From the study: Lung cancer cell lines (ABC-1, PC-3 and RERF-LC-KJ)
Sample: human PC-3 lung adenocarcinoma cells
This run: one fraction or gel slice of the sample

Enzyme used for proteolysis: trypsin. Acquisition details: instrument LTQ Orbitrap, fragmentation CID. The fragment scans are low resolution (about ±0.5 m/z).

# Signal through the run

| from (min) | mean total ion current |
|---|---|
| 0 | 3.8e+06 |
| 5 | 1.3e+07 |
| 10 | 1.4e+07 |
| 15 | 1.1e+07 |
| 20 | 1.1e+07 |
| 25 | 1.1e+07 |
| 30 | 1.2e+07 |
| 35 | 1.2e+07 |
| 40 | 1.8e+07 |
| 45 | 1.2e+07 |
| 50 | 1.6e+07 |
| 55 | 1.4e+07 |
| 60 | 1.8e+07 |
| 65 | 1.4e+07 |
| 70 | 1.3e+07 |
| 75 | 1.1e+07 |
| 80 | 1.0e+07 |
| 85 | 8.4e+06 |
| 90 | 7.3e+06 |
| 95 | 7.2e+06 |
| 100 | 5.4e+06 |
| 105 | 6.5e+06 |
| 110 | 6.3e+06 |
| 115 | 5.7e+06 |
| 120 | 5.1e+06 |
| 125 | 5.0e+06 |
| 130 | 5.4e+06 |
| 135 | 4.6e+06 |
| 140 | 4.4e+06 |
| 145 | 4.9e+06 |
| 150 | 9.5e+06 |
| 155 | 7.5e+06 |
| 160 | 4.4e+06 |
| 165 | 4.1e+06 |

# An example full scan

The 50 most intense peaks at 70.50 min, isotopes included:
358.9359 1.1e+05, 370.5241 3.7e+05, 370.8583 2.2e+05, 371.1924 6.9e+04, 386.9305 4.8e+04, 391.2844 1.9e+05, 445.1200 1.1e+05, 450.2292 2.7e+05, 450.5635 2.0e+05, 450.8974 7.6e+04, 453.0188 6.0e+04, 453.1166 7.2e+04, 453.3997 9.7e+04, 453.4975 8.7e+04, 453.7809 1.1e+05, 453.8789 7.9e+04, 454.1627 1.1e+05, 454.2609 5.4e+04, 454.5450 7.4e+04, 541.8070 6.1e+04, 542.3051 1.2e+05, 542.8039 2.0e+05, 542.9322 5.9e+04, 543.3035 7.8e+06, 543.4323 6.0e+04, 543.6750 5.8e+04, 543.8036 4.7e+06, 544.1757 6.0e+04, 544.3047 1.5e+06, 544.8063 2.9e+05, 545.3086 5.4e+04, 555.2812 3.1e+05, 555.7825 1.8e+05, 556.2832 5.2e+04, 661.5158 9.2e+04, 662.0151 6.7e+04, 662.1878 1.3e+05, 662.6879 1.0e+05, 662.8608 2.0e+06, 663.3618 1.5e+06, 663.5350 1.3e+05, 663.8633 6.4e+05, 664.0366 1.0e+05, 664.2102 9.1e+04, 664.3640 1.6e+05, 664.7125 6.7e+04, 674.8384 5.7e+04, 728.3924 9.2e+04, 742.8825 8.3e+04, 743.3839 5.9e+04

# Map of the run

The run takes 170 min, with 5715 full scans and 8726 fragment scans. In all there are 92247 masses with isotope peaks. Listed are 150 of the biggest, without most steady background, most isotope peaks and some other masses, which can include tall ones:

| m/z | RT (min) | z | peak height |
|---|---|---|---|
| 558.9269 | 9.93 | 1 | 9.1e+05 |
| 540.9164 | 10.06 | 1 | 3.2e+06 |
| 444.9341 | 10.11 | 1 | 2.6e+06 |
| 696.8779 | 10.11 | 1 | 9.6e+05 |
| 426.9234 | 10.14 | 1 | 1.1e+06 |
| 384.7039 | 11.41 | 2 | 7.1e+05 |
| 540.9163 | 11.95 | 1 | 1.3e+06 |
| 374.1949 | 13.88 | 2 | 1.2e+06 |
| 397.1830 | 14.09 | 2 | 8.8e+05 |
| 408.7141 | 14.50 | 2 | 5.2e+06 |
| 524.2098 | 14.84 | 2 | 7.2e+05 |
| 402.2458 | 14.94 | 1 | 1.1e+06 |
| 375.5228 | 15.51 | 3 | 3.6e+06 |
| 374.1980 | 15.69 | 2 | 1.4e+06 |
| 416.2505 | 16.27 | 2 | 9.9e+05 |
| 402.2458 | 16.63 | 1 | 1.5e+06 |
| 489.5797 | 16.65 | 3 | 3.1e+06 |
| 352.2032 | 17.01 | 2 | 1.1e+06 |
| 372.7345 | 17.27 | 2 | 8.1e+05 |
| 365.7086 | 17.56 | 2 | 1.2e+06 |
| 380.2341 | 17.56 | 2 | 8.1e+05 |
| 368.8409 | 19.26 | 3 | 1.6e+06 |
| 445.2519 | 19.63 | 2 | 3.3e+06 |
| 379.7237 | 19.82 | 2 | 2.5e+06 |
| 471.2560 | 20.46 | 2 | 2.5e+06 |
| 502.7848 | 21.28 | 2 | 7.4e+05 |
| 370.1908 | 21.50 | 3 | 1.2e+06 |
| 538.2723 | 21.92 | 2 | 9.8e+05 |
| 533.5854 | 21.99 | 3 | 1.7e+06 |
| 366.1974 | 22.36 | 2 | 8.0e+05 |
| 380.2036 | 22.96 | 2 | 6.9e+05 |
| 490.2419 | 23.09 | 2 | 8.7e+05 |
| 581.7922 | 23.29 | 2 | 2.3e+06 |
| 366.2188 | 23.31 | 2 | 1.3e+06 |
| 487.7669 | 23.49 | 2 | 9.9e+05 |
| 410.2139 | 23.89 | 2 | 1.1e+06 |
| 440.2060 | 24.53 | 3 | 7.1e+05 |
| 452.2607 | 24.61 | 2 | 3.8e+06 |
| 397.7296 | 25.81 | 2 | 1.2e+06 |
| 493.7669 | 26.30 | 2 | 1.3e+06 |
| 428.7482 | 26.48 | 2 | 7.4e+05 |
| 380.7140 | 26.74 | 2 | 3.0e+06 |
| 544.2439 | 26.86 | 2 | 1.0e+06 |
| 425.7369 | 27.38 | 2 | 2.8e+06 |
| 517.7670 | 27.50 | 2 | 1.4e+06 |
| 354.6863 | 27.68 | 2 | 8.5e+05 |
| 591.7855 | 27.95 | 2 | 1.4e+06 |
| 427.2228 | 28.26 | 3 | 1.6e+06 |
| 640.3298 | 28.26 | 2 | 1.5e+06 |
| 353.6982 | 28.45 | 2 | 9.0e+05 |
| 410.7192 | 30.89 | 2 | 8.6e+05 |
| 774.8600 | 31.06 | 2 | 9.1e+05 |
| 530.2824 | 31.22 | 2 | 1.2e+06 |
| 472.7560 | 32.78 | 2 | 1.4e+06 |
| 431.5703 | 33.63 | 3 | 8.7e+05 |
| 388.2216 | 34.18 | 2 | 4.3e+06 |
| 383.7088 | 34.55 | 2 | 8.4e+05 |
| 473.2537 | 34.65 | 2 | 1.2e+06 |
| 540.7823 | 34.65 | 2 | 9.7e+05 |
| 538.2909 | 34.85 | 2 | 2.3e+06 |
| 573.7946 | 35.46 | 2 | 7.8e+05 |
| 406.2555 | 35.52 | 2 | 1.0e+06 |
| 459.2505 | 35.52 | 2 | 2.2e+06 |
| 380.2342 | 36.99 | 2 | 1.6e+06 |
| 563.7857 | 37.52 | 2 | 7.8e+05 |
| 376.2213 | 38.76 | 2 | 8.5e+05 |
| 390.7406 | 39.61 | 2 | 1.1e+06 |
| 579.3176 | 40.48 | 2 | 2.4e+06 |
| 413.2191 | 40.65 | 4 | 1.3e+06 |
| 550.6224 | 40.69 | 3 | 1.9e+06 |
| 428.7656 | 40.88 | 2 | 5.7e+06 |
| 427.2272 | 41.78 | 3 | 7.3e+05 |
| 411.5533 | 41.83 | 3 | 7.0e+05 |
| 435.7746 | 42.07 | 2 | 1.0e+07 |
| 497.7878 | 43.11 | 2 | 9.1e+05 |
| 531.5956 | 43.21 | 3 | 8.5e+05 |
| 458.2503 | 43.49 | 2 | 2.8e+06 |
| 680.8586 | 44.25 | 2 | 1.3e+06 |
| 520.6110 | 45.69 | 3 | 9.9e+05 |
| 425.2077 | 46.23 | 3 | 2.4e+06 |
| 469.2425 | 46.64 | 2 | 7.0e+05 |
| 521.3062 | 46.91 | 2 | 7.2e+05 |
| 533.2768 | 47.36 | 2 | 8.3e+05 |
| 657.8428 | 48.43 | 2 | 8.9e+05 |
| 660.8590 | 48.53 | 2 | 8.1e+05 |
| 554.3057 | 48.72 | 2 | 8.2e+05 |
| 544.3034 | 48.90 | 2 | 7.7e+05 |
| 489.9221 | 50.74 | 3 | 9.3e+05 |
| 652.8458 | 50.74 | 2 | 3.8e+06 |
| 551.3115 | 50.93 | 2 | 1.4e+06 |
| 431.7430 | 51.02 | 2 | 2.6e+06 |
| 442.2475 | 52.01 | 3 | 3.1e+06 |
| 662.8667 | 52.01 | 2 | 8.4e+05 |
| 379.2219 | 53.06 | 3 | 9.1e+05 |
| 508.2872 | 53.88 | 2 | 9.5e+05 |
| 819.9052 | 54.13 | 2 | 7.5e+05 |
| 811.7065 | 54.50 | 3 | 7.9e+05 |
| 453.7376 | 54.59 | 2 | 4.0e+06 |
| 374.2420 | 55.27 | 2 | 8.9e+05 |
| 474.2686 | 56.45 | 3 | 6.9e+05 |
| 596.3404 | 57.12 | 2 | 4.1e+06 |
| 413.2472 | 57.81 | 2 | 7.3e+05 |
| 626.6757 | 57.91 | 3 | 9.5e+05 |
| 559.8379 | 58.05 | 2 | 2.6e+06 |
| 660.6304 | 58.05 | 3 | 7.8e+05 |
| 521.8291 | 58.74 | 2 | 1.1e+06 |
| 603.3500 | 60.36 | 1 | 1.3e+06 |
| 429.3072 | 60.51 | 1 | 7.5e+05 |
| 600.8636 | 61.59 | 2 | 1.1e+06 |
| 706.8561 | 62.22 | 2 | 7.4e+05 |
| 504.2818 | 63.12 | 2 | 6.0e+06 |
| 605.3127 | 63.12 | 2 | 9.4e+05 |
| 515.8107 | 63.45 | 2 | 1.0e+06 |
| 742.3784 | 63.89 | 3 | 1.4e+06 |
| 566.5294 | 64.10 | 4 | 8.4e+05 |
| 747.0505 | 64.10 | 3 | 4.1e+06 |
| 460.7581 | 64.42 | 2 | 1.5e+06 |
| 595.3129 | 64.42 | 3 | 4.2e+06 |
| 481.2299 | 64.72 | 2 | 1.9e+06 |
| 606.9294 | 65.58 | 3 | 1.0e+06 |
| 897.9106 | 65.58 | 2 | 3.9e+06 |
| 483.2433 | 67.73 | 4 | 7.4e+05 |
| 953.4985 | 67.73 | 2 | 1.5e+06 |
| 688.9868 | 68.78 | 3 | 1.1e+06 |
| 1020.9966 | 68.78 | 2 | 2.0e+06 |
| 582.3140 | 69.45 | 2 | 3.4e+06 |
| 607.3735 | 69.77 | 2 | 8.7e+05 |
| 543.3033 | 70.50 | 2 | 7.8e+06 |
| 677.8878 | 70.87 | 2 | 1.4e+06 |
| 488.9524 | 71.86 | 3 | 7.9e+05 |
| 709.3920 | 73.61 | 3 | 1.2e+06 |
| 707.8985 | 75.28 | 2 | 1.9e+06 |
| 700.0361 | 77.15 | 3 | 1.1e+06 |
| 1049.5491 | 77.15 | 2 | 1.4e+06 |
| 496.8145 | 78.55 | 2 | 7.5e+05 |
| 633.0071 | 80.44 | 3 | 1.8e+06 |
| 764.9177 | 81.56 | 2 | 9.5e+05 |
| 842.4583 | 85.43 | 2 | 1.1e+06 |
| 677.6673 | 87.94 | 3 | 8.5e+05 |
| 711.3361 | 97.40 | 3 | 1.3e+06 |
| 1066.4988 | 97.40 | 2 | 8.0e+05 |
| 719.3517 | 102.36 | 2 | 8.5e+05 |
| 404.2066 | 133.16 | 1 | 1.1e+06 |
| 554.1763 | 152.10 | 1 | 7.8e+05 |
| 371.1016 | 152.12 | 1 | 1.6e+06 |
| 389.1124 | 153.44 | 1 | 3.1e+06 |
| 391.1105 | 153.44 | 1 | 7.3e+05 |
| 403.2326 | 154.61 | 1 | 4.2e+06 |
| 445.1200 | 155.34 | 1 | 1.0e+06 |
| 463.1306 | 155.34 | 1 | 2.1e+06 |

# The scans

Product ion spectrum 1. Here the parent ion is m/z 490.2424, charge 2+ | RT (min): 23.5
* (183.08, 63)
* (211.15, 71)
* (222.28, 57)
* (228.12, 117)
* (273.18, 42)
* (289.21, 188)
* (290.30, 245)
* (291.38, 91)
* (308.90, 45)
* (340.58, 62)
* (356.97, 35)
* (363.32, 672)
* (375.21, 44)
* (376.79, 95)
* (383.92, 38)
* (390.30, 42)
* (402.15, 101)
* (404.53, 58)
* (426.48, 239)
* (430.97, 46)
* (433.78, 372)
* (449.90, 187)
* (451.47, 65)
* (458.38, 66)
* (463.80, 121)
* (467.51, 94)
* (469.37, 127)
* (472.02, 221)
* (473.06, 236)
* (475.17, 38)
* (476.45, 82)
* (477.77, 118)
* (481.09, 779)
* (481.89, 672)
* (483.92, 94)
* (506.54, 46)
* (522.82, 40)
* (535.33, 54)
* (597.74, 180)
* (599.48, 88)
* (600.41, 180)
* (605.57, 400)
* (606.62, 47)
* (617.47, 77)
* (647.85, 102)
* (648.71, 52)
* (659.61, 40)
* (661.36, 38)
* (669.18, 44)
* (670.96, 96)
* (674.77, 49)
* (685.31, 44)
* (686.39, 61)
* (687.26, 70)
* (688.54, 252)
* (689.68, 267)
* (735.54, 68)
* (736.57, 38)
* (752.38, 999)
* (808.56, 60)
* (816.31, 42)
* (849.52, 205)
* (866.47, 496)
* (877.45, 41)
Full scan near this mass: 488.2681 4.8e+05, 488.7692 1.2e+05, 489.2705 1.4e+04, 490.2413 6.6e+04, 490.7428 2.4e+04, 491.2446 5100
Call: LNM(ox)ELSEK - 98%
From: Endoplasmic reticulum resident protein 29 (ERP29, P30040)
Peak assignments: [(211.15, "b2-NH3"), (228.12, "b2"), (363.32, "y3"), (375.21, "b3"), (376.79, "y6++"), (433.78, "y7++"), (458.38, "y4-H2O"), (476.45, "y4"), (481.09, "parent-H2O++"), (599.48, "b5-H2O"), (600.41, "b5-NH3"), (605.57, "y5"), (606.62, "y5 M+1"), (617.47, "b5"), (686.39, "b6-H2O"), (752.38, "y6"), (849.52, "y7-NH3"), (866.47, "y7")]

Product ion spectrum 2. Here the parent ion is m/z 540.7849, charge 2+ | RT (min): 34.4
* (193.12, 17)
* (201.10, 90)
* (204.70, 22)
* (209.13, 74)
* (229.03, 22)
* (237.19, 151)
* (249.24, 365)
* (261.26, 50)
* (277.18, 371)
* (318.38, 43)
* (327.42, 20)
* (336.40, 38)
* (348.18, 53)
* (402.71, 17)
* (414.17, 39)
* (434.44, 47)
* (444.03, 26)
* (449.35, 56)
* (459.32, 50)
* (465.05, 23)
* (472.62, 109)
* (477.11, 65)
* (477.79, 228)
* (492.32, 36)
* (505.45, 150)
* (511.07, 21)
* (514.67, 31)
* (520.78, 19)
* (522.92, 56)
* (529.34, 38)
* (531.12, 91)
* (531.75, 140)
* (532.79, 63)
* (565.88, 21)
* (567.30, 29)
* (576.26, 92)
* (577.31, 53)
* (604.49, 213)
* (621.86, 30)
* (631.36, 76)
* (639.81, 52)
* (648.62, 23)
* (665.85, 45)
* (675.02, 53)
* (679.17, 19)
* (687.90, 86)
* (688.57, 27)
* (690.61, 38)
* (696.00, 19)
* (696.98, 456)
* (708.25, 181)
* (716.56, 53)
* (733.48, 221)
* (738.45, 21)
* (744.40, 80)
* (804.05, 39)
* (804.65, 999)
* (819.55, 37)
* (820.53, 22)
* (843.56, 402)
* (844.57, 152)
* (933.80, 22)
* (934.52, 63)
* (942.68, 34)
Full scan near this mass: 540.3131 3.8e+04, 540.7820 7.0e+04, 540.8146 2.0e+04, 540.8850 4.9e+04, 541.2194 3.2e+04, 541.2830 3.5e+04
Call: YLAEVATGEK - 90%
From: 14-3-3 protein gamma (YWHAG, P61981)
Peak assignments: [(249.24, "a2"), (277.18, "b2"), (348.18, "b3"), (434.44, "y4"), (449.35, "a4"), (505.45, "y5"), (531.75, "parent-H2O++"), (576.26, "b5"), (604.49, "y6"), (733.48, "y7"), (804.65, "y8"), (934.52, "b9")]

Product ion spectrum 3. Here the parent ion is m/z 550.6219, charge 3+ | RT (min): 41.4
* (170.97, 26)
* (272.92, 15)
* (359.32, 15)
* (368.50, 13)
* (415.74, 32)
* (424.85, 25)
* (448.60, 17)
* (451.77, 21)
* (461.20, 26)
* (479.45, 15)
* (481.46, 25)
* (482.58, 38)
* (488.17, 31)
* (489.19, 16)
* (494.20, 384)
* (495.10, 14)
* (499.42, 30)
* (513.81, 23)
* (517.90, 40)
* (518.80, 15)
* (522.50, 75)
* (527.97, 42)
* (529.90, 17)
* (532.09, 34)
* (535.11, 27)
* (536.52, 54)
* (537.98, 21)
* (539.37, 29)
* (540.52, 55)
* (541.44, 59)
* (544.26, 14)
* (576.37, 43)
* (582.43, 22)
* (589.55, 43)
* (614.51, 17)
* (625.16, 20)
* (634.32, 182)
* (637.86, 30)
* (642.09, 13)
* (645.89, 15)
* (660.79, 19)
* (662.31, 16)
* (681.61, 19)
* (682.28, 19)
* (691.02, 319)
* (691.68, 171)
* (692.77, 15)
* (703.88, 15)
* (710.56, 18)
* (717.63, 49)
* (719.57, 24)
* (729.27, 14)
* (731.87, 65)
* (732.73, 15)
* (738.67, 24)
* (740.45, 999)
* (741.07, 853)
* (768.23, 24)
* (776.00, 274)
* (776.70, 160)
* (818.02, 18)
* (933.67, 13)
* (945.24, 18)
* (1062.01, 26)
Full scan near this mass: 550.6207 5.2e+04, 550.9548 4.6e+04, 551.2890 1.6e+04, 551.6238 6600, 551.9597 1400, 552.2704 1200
Call: VAVNDAHLLQYNHR - 99%
From: Galectin-3 (LGALS3, P17931)
Peak assignments: [(481.46, "b5-H2O"), (494.20, "y12+++"), (499.42, "b5"), (522.50, "b10-H2O++"), (589.55, "y4"), (634.32, "y10++"), (691.02, "y11++"), (717.63, "y5"), (738.67, "b13++"), (740.45, "y12++"), (776.00, "y13++")]

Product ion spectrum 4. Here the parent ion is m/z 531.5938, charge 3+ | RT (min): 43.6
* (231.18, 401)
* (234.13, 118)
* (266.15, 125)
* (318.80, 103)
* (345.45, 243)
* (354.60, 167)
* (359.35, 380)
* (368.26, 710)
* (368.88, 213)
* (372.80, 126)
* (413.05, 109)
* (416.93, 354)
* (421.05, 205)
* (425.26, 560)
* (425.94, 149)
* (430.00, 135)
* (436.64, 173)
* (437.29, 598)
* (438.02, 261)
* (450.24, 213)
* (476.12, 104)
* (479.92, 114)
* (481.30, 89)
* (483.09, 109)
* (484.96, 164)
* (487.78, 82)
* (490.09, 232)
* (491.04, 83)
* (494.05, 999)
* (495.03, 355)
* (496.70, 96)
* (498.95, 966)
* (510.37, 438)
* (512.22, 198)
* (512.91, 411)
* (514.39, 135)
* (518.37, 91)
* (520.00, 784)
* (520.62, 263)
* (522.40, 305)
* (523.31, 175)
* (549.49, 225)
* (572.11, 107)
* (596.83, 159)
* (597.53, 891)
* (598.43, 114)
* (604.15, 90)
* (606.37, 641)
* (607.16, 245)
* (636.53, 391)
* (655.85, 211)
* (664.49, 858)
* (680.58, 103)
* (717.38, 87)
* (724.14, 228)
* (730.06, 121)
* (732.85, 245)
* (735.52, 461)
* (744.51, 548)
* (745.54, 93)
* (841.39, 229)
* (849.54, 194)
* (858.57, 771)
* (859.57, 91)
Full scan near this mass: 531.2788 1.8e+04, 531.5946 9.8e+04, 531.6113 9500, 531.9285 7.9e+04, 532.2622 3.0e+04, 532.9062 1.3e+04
Call: KHPDASVNFSEFSK - 99%
From: High mobility group protein B1 (HMGB1, P09429)
Peak assignments: [(318.80, "b6++"), (368.26, "b7++"), (425.26, "b8++"), (430.00, "y7++"), (498.95, "b9++"), (510.37, "y4"), (549.49, "b5 or y10-H2O++"), (597.53, "y5"), (598.43, "y5 M+1"), (636.53, "b6"), (664.49, "y12++"), (680.58, "b12++"), (724.14, "b13++ or y13-H2O++"), (735.52, "b7"), (744.51, "y6"), (745.54, "y6 M+1"), (849.54, "b8"), (858.57, "y7"), (859.57, "y7 M+1")]

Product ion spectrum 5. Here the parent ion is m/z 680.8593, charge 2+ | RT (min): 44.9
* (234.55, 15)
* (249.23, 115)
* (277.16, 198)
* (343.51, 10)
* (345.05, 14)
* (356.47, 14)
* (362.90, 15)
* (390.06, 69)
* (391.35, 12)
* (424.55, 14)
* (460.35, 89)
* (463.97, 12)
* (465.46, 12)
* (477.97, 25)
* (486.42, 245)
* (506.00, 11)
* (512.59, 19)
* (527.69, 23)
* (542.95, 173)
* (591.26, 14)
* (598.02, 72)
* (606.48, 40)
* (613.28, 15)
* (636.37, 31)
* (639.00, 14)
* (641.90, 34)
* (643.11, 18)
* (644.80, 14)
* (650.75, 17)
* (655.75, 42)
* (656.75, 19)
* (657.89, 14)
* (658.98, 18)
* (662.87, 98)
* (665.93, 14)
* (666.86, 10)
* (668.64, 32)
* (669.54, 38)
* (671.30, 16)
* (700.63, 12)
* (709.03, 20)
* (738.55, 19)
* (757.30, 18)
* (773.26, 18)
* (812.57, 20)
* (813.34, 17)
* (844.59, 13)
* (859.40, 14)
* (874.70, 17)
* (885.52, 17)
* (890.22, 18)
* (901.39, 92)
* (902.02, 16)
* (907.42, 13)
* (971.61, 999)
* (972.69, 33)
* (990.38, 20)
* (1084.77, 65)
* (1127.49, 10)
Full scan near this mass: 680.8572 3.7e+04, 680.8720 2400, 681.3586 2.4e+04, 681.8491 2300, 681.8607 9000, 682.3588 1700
Call: YLIPNATQPESK - 99%
From: 14-3-3 protein beta/alpha (YWHAB, P31946)
Peak assignments: [(249.23, "a2"), (277.16, "b2"), (390.06, "b3"), (460.35, "y4"), (486.42, "y9++"), (542.95, "y10++"), (901.39, "b8"), (971.61, "y9"), (972.69, "y9 M+1"), (1084.77, "y10")]

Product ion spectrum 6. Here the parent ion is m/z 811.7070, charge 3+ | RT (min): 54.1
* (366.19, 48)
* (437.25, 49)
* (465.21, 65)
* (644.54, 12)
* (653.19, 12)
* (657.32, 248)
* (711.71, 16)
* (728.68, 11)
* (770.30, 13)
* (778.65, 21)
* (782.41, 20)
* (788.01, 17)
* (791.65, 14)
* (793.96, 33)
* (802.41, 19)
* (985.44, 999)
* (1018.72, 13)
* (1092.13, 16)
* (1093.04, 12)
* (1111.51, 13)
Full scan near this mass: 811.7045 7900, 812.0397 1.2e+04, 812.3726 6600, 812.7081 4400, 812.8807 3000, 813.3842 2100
Call: SYDVPPPPM(ox)EPDHPFYSNISK - 90%
From: Phosphoglycerate mutase 1 (PGAM1, P18669) (or a close relative)
Peak assignments: [(366.19, "b3"), (437.25, "a4"), (465.21, "b4"), (657.32, "y17+++"), (985.44, "y17++")]

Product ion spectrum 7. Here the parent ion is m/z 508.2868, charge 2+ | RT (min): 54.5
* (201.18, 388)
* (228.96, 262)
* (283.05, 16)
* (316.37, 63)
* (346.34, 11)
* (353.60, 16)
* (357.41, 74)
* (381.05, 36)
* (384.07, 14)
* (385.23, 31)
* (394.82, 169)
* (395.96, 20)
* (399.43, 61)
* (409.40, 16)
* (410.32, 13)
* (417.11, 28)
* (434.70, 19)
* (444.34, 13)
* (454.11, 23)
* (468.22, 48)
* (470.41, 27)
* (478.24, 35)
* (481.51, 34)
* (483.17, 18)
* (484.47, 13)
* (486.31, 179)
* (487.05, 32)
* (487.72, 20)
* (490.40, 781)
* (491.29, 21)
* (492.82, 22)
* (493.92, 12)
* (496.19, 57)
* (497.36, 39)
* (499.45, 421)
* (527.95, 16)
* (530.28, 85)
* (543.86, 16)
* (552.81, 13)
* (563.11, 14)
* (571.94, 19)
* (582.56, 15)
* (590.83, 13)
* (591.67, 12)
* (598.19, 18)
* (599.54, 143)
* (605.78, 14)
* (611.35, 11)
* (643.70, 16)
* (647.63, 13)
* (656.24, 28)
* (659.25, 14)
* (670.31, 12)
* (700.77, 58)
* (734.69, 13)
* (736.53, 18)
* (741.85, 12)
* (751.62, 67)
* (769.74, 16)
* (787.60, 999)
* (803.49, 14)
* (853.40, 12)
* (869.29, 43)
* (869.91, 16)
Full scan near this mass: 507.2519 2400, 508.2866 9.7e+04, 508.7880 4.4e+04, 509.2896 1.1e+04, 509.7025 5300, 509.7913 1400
Call: DLSTIEPLK - 50%; else DISTLEPLK - 50%
These differ only by I and L, which have the same mass.
From: Acidic leucine-rich nuclear phosphoprotein 32 family member A (ANP32A, P39687) (or a close relative)
Peak assignments, assuming the first: [(201.18, "a2"), (228.96, "b2"), (316.37, "b3"), (357.41, "y3"), (399.43, "b4-H2O"), (417.11, "b4"), (468.22, "y4-H2O"), (486.31, "y4"), (499.45, "parent-H2O++"), (530.28, "b5"), (599.54, "y5"), (787.60, "y7")]

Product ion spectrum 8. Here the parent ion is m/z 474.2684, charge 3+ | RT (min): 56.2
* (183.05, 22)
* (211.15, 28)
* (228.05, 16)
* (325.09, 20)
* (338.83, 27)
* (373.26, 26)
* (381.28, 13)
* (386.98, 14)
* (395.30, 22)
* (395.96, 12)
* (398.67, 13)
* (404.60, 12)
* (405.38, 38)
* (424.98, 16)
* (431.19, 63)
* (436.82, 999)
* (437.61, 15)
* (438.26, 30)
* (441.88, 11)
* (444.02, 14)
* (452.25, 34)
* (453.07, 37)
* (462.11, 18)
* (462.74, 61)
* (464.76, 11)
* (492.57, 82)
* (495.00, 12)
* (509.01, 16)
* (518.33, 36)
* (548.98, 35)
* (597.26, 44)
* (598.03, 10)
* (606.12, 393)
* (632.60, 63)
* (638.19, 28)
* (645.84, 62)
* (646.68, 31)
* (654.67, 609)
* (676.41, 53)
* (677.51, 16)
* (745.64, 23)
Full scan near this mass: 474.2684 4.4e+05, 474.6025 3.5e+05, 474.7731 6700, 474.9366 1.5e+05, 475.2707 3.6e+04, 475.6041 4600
Call: LPNLTHLNLSGNK - 99%
From: Acidic leucine-rich nuclear phosphoprotein 32 family member B (ANP32B, Q92688)
Peak assignments: [(211.15, "b2"), (338.83, "b6++"), (373.26, "y7++"), (395.30, "b7++"), (405.38, "y4"), (436.82, "y12+++"), (438.26, "b4"), (452.25, "b8++"), (492.57, "y9++"), (518.33, "y5"), (548.98, "y10++"), (606.12, "y11++"), (654.67, "y12++"), (676.41, "b6"), (677.51, "b6 M+1"), (745.64, "y7")]

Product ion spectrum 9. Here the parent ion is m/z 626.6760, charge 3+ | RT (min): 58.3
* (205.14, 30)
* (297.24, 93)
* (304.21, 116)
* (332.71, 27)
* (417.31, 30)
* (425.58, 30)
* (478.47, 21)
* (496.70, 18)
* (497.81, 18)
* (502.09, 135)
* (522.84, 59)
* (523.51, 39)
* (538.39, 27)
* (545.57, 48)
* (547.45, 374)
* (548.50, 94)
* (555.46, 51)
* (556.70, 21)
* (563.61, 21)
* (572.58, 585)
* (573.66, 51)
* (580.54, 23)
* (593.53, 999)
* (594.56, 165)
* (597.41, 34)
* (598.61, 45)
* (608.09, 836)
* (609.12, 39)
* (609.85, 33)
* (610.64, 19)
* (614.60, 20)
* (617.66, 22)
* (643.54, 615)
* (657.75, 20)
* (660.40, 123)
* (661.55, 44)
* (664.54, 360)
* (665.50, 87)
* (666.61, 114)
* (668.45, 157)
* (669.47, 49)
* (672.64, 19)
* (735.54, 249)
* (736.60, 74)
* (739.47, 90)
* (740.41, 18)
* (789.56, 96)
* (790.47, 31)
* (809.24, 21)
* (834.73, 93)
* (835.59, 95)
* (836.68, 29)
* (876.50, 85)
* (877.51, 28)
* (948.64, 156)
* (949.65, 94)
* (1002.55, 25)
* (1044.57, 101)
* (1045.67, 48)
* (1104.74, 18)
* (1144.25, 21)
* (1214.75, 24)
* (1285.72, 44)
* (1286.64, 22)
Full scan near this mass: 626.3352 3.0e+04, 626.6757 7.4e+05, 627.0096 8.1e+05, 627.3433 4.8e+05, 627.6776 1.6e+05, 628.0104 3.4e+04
Call: PLPPAAIESPAVAAPAYSR - 99%
From: Heat shock protein beta-1 (HSPB1, P04792)
Peak assignments: [(297.24, "y5++"), (502.09, "y10++"), (522.84, "b11++"), (545.57, "y11++"), (547.45, "b6"), (548.50, "b6 M+1"), (563.61, "b12-H2O++"), (572.58, "b12++"), (593.53, "y5"), (594.56, "y5 M+1"), (608.09, "b13++"), (609.85, "y12++"), (643.54, "b14++"), (660.40, "b7"), (661.55, "b7 M+1"), (664.54, "y6"), (665.50, "y6 M+1"), (666.61, "y13++"), (735.54, "y7"), (736.60, "y7 M+1"), (789.56, "b8"), (790.47, "b8 M+1"), (809.24, "b17++"), (834.73, "y17++ or y8"), (876.50, "b9"), (877.51, "b9 M+1"), (1002.55, "y10"), (1044.57, "b11"), (1045.67, "b11 M+1"), (1214.75, "b13"), (1285.72, "b14"), (1286.64, "b14 M+1")]

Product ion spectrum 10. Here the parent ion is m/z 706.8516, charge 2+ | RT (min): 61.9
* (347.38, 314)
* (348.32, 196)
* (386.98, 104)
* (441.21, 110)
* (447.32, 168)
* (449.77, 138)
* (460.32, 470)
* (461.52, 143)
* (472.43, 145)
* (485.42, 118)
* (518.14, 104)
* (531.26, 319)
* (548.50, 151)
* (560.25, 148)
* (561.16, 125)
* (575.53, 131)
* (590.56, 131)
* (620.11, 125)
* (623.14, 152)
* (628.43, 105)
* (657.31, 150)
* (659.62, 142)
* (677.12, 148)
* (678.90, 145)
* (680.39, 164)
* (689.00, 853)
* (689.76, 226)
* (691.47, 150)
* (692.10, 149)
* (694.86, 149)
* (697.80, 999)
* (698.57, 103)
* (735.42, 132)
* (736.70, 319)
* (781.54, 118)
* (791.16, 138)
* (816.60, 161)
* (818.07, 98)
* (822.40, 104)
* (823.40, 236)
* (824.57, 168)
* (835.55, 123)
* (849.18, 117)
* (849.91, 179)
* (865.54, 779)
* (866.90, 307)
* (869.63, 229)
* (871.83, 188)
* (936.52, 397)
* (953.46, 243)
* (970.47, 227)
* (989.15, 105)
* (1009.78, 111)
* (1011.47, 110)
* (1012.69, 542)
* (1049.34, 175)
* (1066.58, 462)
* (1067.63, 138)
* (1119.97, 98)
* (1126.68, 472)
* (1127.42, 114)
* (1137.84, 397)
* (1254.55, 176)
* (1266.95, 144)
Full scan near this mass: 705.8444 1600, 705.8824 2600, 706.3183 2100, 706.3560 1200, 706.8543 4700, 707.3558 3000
Call: ASGANFEYIIAEK - 90%
From: Enoyl-CoA hydratase, mitochondrial (ECHS1, P30084)
Peak assignments: [(347.38, "y3"), (460.32, "y4"), (531.26, "b6-NH3"), (548.50, "b6"), (697.80, "parent-H2O++"), (736.70, "y6"), (822.40, "b8-H2O"), (823.40, "b8-NH3"), (865.54, "y7"), (936.52, "b9-NH3"), (953.46, "b9"), (1012.69, "y8"), (1066.58, "b10"), (1067.63, "b10 M+1"), (1126.68, "y9"), (1137.84, "b11"), (1254.55, "y11")]

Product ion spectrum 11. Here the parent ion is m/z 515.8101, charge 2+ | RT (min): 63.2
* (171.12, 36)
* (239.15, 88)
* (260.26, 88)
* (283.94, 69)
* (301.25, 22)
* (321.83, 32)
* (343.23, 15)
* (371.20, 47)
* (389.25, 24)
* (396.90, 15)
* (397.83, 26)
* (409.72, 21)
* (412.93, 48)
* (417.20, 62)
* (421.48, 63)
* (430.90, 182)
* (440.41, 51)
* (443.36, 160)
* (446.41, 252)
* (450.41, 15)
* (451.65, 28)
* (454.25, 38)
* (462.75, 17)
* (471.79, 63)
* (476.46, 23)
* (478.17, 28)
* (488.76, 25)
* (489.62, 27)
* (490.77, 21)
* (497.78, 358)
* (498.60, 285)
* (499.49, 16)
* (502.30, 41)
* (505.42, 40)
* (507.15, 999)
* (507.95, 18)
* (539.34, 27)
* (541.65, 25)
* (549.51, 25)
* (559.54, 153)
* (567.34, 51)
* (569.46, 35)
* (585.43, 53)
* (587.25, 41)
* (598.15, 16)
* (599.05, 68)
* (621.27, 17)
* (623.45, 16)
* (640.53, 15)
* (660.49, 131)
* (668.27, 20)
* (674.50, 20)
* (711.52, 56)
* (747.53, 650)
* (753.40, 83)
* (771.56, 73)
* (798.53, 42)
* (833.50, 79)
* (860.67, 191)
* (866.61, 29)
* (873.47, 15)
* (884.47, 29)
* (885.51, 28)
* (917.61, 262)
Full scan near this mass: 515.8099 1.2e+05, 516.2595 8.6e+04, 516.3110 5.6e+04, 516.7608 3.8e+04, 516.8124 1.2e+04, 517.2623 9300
Call: LGLSTLGELK - 99%
From: Tumor protein D54 (TPD52L2, O43399)
Peak assignments: [(171.12, "b2"), (260.26, "y2"), (389.25, "y3"), (430.90, "y8++"), (446.41, "y4"), (507.15, "parent-H2O++"), (559.54, "y5"), (585.43, "b6"), (660.49, "y6"), (747.53, "y7"), (753.40, "b8-H2O"), (771.56, "b8"), (860.67, "y8"), (866.61, "b9-H2O"), (917.61, "y9")]

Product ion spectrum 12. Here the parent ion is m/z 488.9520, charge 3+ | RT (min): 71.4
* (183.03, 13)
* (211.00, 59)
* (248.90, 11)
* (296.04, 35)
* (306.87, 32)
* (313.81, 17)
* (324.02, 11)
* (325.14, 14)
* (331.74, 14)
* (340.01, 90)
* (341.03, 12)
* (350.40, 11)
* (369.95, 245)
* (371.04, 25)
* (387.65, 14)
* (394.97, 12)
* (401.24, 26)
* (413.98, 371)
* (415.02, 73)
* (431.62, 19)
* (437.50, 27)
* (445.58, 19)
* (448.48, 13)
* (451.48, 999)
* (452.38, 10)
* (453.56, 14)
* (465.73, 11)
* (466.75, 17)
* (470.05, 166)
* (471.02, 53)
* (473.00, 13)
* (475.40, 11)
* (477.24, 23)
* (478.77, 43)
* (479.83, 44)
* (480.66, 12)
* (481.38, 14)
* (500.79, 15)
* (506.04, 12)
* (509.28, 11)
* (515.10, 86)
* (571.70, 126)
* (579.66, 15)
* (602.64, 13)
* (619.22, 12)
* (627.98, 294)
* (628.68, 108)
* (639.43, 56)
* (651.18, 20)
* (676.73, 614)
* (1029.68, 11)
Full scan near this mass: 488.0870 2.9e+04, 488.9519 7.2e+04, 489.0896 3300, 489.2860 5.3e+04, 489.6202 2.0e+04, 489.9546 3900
Call: IPLLSDLTHQISK - 99%
From: Peroxiredoxin-4 (PRDX4, Q13162)
Peak assignments: [(211.00, "b2"), (306.87, "y5++"), (413.98, "y7++"), (437.50, "b4"), (451.48, "y12+++"), (515.10, "y9++"), (571.70, "y10++"), (627.98, "y11++"), (639.43, "b6"), (676.73, "y12++")]

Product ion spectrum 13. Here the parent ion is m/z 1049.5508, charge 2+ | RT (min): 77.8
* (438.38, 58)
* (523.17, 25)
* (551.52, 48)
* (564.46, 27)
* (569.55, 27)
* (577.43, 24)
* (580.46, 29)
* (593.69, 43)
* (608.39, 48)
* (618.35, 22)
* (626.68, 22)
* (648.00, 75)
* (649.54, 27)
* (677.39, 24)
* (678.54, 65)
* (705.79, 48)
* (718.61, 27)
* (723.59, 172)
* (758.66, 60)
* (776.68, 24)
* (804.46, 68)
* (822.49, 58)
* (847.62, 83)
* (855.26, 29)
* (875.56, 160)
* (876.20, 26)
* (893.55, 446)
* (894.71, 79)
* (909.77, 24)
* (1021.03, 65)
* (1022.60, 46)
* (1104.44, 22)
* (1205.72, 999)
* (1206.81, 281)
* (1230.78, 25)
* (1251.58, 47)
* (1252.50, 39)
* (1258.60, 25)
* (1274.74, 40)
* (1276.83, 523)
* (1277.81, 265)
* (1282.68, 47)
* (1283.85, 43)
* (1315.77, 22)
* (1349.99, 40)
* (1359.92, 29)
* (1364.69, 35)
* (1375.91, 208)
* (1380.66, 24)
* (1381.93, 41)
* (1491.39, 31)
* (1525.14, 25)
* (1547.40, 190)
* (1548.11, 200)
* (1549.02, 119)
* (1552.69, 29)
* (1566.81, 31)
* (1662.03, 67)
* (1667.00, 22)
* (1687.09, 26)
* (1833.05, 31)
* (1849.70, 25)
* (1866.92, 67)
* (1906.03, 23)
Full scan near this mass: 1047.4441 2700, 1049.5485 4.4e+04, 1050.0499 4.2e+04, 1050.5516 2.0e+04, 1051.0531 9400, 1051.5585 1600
Call: PGGLLLGDVAPNFEANTTVGR - 99%
From: Peroxiredoxin-6 (PRDX6, P30041)
Peak assignments: [(438.38, "b5"), (551.52, "b6"), (580.46, "a7"), (608.39, "b7"), (718.61, "y7"), (723.59, "b8"), (804.46, "b9-H2O"), (847.62, "y8"), (875.56, "b10-H2O"), (893.55, "b10"), (894.71, "b10 M+1"), (1205.72, "y11"), (1206.81, "y11 M+1"), (1258.60, "y12-H2O"), (1276.83, "y12"), (1277.81, "y12 M+1"), (1375.91, "y13"), (1380.66, "b14"), (1548.11, "y15 or b16-H2O"), (1667.00, "b17"), (1866.92, "b19"), (1906.03, "b20-H2O")]

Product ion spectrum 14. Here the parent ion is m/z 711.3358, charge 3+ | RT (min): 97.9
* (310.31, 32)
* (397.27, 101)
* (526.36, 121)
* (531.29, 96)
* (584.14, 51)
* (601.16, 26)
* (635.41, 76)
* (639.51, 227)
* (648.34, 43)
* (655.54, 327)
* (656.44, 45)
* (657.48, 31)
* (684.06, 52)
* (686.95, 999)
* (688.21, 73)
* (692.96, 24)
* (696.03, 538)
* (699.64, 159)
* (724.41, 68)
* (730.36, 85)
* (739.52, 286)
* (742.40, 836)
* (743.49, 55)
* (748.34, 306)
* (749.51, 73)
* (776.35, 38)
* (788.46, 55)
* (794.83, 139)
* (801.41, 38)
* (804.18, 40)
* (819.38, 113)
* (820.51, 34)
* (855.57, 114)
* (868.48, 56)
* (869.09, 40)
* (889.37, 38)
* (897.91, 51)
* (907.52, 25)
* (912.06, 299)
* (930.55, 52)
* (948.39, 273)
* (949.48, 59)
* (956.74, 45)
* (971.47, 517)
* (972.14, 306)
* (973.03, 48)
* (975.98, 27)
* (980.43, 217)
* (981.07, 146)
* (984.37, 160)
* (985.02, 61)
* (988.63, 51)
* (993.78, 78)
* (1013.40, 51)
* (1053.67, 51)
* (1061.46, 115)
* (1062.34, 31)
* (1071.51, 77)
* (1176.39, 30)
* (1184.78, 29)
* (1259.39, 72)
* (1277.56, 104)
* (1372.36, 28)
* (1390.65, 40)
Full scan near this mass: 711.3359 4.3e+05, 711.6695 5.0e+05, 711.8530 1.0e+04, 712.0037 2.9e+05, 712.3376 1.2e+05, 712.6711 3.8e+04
Call: TAFDEAIAELDTLSEESYK - 99%
From: 14-3-3 protein zeta/delta (YWHAZ, P63104)
Peak assignments: [(310.31, "y2"), (397.27, "y3"), (526.36, "y4"), (531.29, "b10++"), (635.41, "b6"), (639.51, "b12++"), (655.54, "y5"), (656.44, "y5 M+1"), (686.95, "b13-H2O++"), (692.96, "y12++"), (696.03, "b13++"), (724.41, "y6-H2O"), (730.36, "b7-H2O or b14-H2O++"), (739.52, "b14++"), (742.40, "y6"), (743.49, "y6 M+1"), (748.34, "b7"), (794.83, "b15-H2O++"), (801.41, "b8-H2O"), (819.38, "b8"), (820.51, "b8 M+1"), (855.57, "y7"), (868.48, "b16++"), (912.06, "b17++"), (948.39, "b9"), (949.48, "b9 M+1"), (971.47, "y17-H2O++"), (980.43, "y17++"), (984.37, "b18-H2O++"), (1061.46, "b10"), (1062.34, "b10 M+1"), (1071.51, "y9"), (1176.39, "b11"), (1184.78, "y10"), (1277.56, "b12"), (1390.65, "b13")]

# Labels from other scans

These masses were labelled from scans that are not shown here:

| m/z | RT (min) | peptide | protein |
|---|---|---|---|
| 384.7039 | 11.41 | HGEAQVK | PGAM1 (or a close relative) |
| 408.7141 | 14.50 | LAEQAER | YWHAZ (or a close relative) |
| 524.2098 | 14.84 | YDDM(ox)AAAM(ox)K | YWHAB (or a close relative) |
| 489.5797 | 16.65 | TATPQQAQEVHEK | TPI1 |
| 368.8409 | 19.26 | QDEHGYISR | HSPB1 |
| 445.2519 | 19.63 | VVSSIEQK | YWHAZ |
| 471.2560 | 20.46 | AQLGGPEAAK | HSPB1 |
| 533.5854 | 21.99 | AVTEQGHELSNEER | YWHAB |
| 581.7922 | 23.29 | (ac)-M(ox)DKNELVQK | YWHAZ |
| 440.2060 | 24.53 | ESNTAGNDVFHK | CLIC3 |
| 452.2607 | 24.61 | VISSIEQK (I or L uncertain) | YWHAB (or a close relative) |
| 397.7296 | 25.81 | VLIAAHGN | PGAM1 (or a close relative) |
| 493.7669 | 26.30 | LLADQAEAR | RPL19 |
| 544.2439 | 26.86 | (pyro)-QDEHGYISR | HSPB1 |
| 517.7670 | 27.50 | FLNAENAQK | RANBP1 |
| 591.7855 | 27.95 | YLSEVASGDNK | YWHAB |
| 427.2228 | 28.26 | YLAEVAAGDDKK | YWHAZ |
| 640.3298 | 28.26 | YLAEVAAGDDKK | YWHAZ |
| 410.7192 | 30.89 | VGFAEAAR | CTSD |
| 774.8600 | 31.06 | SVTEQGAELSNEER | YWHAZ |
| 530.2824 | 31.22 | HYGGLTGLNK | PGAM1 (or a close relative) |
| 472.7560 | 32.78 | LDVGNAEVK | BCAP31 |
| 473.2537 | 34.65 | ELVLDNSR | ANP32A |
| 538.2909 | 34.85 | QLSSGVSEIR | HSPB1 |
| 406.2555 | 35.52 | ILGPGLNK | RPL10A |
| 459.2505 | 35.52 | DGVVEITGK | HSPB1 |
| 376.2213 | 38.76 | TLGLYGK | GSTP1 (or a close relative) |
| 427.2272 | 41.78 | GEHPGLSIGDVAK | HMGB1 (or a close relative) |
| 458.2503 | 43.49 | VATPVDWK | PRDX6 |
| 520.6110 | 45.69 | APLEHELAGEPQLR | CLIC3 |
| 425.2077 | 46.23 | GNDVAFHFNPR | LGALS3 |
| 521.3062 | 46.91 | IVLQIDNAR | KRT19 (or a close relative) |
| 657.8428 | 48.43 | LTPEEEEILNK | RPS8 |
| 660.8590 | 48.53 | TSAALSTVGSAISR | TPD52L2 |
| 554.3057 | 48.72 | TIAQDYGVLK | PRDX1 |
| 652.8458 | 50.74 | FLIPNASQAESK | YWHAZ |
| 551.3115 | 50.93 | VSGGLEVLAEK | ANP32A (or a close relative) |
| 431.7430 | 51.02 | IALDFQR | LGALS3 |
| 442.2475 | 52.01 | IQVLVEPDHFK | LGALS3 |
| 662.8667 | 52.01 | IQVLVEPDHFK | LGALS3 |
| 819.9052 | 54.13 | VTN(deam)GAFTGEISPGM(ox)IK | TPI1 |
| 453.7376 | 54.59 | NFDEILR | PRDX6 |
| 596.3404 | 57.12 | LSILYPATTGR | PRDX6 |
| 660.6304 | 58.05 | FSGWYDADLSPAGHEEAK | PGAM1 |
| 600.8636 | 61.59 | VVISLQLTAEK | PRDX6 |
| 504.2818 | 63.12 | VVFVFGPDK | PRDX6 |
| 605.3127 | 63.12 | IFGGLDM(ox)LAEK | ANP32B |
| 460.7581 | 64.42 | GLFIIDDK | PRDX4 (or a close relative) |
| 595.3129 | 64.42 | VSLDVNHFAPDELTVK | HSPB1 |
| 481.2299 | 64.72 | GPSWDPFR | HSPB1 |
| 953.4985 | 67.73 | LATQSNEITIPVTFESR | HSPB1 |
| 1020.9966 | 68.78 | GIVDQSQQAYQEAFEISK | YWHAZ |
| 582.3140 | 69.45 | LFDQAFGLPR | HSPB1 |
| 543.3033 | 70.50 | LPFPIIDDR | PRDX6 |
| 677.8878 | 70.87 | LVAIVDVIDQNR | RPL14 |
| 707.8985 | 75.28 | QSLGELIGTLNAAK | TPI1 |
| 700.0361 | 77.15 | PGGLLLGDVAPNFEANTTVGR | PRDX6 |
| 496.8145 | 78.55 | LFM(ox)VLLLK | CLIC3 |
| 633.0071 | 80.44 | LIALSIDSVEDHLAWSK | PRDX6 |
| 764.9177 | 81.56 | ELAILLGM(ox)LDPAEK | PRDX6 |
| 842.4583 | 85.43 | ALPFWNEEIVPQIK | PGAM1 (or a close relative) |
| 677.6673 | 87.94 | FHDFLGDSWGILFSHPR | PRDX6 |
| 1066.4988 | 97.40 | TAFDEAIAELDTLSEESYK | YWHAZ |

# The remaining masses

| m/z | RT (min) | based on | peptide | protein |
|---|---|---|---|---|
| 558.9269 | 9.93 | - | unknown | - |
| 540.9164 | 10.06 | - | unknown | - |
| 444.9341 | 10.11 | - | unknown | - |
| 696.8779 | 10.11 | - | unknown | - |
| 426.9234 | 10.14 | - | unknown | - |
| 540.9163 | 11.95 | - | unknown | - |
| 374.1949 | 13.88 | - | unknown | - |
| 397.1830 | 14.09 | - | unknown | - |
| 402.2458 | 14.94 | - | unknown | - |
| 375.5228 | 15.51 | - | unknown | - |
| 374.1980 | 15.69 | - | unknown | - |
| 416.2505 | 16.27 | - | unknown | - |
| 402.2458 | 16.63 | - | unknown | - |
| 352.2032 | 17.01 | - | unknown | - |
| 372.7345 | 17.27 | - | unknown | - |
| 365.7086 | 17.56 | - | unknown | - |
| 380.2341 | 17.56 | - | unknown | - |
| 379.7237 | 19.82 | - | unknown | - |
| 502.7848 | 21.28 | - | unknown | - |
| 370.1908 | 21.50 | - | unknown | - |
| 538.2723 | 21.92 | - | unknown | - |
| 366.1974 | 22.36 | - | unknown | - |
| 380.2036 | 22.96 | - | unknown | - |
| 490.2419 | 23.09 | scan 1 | LNM(ox)ELSEK | ERP29 |
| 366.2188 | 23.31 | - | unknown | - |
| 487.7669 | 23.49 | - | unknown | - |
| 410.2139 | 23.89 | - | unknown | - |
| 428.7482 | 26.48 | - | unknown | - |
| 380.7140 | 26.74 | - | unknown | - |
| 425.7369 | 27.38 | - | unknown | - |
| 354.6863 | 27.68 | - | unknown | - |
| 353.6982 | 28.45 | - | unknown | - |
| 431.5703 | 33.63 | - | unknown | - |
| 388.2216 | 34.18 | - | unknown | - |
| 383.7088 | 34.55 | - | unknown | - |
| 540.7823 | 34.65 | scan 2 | YLAEVATGEK | YWHAG |
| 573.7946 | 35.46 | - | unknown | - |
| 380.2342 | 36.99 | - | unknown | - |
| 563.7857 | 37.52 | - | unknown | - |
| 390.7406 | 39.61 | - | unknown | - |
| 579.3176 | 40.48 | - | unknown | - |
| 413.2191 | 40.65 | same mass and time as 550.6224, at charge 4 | VAVNDAHLLQYNHR | LGALS3 |
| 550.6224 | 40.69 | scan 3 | VAVNDAHLLQYNHR | LGALS3 |
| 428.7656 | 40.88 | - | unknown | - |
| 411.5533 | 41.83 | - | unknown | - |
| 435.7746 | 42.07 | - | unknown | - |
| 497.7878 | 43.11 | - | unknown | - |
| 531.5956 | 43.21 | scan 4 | KHPDASVNFSEFSK | HMGB1 |
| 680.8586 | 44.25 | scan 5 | YLIPNATQPESK | YWHAB |
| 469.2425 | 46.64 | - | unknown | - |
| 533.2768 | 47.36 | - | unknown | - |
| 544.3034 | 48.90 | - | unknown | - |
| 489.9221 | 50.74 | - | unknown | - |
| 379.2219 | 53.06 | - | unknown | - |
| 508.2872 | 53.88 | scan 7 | DLSTIEPLK (I or L uncertain) | ANP32A (or a close relative) |
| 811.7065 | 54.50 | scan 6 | SYDVPPPPM(ox)EPDHPFYSNISK | PGAM1 (or a close relative) |
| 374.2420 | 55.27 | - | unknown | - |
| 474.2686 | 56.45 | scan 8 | LPNLTHLNLSGNK | ANP32B |
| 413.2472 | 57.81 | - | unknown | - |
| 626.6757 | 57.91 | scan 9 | PLPPAAIESPAVAAPAYSR | HSPB1 |
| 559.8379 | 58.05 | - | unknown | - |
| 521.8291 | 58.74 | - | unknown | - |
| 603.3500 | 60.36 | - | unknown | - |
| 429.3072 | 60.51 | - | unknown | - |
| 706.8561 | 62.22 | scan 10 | ASGANFEYIIAEK | ECHS1 |
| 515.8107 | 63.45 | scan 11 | LGLSTLGELK | TPD52L2 |
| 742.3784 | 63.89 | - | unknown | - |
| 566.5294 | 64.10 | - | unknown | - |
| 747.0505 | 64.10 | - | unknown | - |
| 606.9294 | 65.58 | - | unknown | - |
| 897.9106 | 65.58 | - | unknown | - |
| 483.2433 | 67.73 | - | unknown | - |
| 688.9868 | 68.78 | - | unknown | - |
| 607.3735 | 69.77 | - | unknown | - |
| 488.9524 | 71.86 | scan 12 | IPLLSDLTHQISK | PRDX4 |
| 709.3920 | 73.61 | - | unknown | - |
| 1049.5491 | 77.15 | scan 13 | PGGLLLGDVAPNFEANTTVGR | PRDX6 |
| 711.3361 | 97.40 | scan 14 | TAFDEAIAELDTLSEESYK | YWHAZ |
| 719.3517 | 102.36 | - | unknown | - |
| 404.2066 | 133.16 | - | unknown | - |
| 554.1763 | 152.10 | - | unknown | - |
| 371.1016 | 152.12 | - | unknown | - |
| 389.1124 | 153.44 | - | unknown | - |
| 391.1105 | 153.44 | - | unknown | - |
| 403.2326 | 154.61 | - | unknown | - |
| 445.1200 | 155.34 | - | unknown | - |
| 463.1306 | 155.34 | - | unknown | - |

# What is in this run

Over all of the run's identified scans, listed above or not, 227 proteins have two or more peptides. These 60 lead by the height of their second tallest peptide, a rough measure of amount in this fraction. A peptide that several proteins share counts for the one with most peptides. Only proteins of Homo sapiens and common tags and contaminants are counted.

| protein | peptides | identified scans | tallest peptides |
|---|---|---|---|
| Peroxiredoxin-6 (PRDX6, P30041) | 24 | 80 | 7.8e+06 6.0e+06 4.1e+06 |
| 14-3-3 protein zeta/delta (YWHAZ, P63104) | 20 | 53 | 7.4e+06 5.2e+06 3.8e+06 |
| Heat shock protein beta-1 (HSPB1, P04792) | 20 | 46 | 4.2e+06 3.4e+06 2.5e+06 |
| Triosephosphate isomerase (TPI1, P60174) | 19 | 36 | 3.2e+06 3.1e+06 2.7e+06 |
| Galectin-3 (LGALS3, P17931) | 12 | 27 | 3.1e+06 2.6e+06 2.4e+06 |
| Trypsin (P00761, Sus scrofa), a common contaminant | 7 | 21 | 9.9e+06 2.2e+06 1.3e+06 |
| 14-3-3 protein beta/alpha (YWHAB, P31946) | 8 | 25 | 3.8e+06 1.7e+06 1.4e+06 |
| Acidic leucine-rich nuclear phosphoprotein 32 family member A (ANP32A, P39687) | 7 | 10 | 2.1e+06 1.4e+06 1.2e+06 |
| Phosphoglycerate mutase 1 (PGAM1, P18669) | 17 | 27 | 1.2e+06 1.2e+06 1.1e+06 |
| Large ribosomal subunit protein uL1 (RPL10A, P62906) | 8 | 13 | 1.0e+06 1.0e+06 6.3e+05 |
| Endoplasmic reticulum resident protein 29 (ERP29, P30040) | 10 | 20 | 2.4e+06 8.7e+05 7.4e+05 |
| Tumor protein D54 (TPD52L2, O43399) | 11 | 19 | 1.0e+06 8.1e+05 3.6e+05 |
| High mobility group protein B1 (HMGB1, P09429) | 9 | 14 | 8.5e+05 8.1e+05 7.3e+05 |
| Peroxiredoxin-4 (PRDX4, Q13162) | 7 | 9 | 1.5e+06 7.9e+05 5.5e+05 |
| Chloride intracellular channel protein 3 (CLIC3, O95833) | 9 | 15 | 9.9e+05 7.5e+05 7.1e+05 |
| Large ribosomal subunit protein eL19 (RPL19, P84098) | 5 | 7 | 1.3e+06 7.0e+05 2.9e+05 |
| Peroxiredoxin-1 (PRDX1, Q06830) | 5 | 6 | 8.2e+05 6.9e+05 5.9e+05 |
| Acidic leucine-rich nuclear phosphoprotein 32 family member B (ANP32B, Q92688) | 3 | 5 | 9.4e+05 6.9e+05 6.4e+05 |
| Small ribosomal subunit protein eS8 (RPS8, P62241) | 5 | 7 | 8.9e+05 6.8e+05 5.5e+05 |
| Enoyl-CoA hydratase, mitochondrial (ECHS1, P30084) | 13 | 22 | 7.4e+05 6.7e+05 5.1e+05 |
| B-cell receptor-associated protein 31 (BCAP31, P51572) | 11 | 17 | 1.4e+06 6.6e+05 6.0e+05 |
| Persulfide dioxygenase ETHE1, mitochondrial (ETHE1, O95571) | 8 | 11 | 6.9e+05 6.6e+05 5.5e+05 |
| Ran-specific GTPase-activating protein (RANBP1, P43487) | 4 | 7 | 1.4e+06 6.0e+05 1.3e+05 |
| 14-3-3 protein gamma (YWHAG, P61981) | 5 | 6 | 9.7e+05 5.8e+05 3.1e+05 |
| Prohibitin 1 (PHB1, P35232) | 11 | 14 | 6.7e+05 5.6e+05 4.8e+05 |
| 14-3-3 protein theta (YWHAQ, P27348) | 7 | 19 | 1.2e+06 5.2e+05 4.5e+05 |
| Large ribosomal subunit protein eL13 (RPL13, P26373) | 5 | 6 | 5.4e+05 5.1e+05 4.2e+05 |
| Cathepsin D (CTSD, P07339) | 9 | 14 | 8.6e+05 5.0e+05 4.0e+05 |
| Glutathione S-transferase P (GSTP1, P09211) | 11 | 16 | 8.5e+05 4.9e+05 3.6e+05 |
| Membrane-associated progesterone receptor component 2 (PGRMC2, O15173) | 6 | 6 | 6.0e+05 4.7e+05 4.1e+05 |
| Peptidyl-prolyl cis-trans isomerase FKBP3 (FKBP3, Q00688) | 6 | 9 | 4.5e+05 4.3e+05 2.2e+05 |
| Small nuclear ribonucleoprotein-associated proteins B and B' (SNRPB, P14678) | 5 | 13 | 5.1e+05 4.2e+05 2.1e+05 |
| Small ribosomal subunit protein eS4, X isoform (RPS4X, P62701) | 4 | 4 | 5.0e+05 4.2e+05 3.7e+05 |
| Enoyl-CoA delta isomerase 1, mitochondrial (ECI1, P42126) | 8 | 10 | 4.5e+05 3.9e+05 2.9e+05 |
| Ras-related protein Rab-1A (RAB1A, P62820) | 7 | 8 | 6.6e+05 3.8e+05 1.7e+05 |
| Pro-cathepsin H (CTSH, P09668) | 6 | 8 | 6.9e+05 3.8e+05 1.2e+05 |
| GTP-binding nuclear protein Ran (RAN, P62826) | 5 | 5 | 4.5e+05 3.7e+05 1.7e+05 |
| Calpain small subunit 1 (CAPNS1, P04632) | 8 | 13 | 8.7e+05 3.5e+05 3.3e+05 |
| Actin, cytoplasmic 2 (ACTG1, P63261) (or a close relative) | 8 | 11 | 3.6e+05 3.5e+05 3.2e+05 |
| ADP/ATP translocase 1 (SLC25A4, P12235) | 9 | 9 | 3.9e+05 3.4e+05 2.5e+05 |
| Proteasome subunit alpha type-5 (PSMA5, P28066) | 5 | 7 | 3.4e+05 3.4e+05 4.0e+04 |
| ADP/ATP translocase 2 (SLC25A5, P05141) | 3 | 3 | 4.7e+05 3.4e+05 1.8e+05 |
| Proteasome subunit alpha type-6 (PSMA6, P60900) | 7 | 11 | 4.7e+05 3.3e+05 2.4e+05 |
| Electron transfer flavoprotein subunit beta (ETFB, P38117) | 10 | 14 | 3.1e+05 3.0e+05 3.0e+05 |
| Proteasome subunit alpha type-4 (PSMA4, P25789) | 6 | 7 | 3.5e+05 3.0e+05 2.3e+05 |
| Chloride intracellular channel protein 4 (CLIC4, Q9Y696) | 8 | 9 | 3.5e+05 2.9e+05 1.4e+05 |
| Proteasome subunit alpha type-3 (PSMA3, P25788) | 7 | 10 | 3.2e+05 2.8e+05 1.9e+05 |
| Phosphoserine phosphatase (PSPH, P78330) | 8 | 9 | 6.6e+05 2.8e+05 2.3e+05 |
| Cleavage and polyadenylation specificity factor subunit 5 (NUDT21, O43809) | 5 | 5 | 3.0e+05 2.8e+05 2.3e+05 |
| Eukaryotic translation initiation factor 6 (EIF6, P56537) | 7 | 9 | 2.8e+05 2.7e+05 2.4e+05 |
| Proteasome subunit alpha type-7 (PSMA7, O14818) | 7 | 7 | 4.6e+05 2.7e+05 1.6e+05 |
| 14-3-3 protein sigma (SFN, P31947) | 7 | 13 | 3.0e+05 2.6e+05 1.6e+05 |
| RNA transcription, translation and transport factor protein (RTRAF, Q9Y224) | 9 | 9 | 3.5e+05 2.6e+05 1.8e+05 |
| 6-phosphogluconolactonase (PGLS, O95336) | 7 | 8 | 2.6e+05 2.6e+05 1.9e+05 |
| Hypoxanthine-guanine phosphoribosyltransferase (HPRT1, P00492) | 4 | 5 | 4.0e+05 2.6e+05 1.9e+05 |
| Glutathione S-transferase omega-1 (GSTO1, P78417) | 5 | 5 | 3.1e+05 2.5e+05 1.6e+05 |
| 14-3-3 protein eta (YWHAH, Q04917) | 4 | 4 | 2.7e+05 2.5e+05 3.6e+04 |
| Proteasome subunit beta type-7 (PSMB7, Q99436) | 3 | 3 | 2.4e+05 2.4e+05 8.6e+04 |
| Calcyclin-binding protein (CACYBP, Q9HB71) | 9 | 13 | 4.1e+05 2.3e+05 1.7e+05 |
| U2 small nuclear ribonucleoprotein B'' (SNRPB2, P08579) | 8 | 9 | 3.0e+05 2.3e+05 2.2e+05 |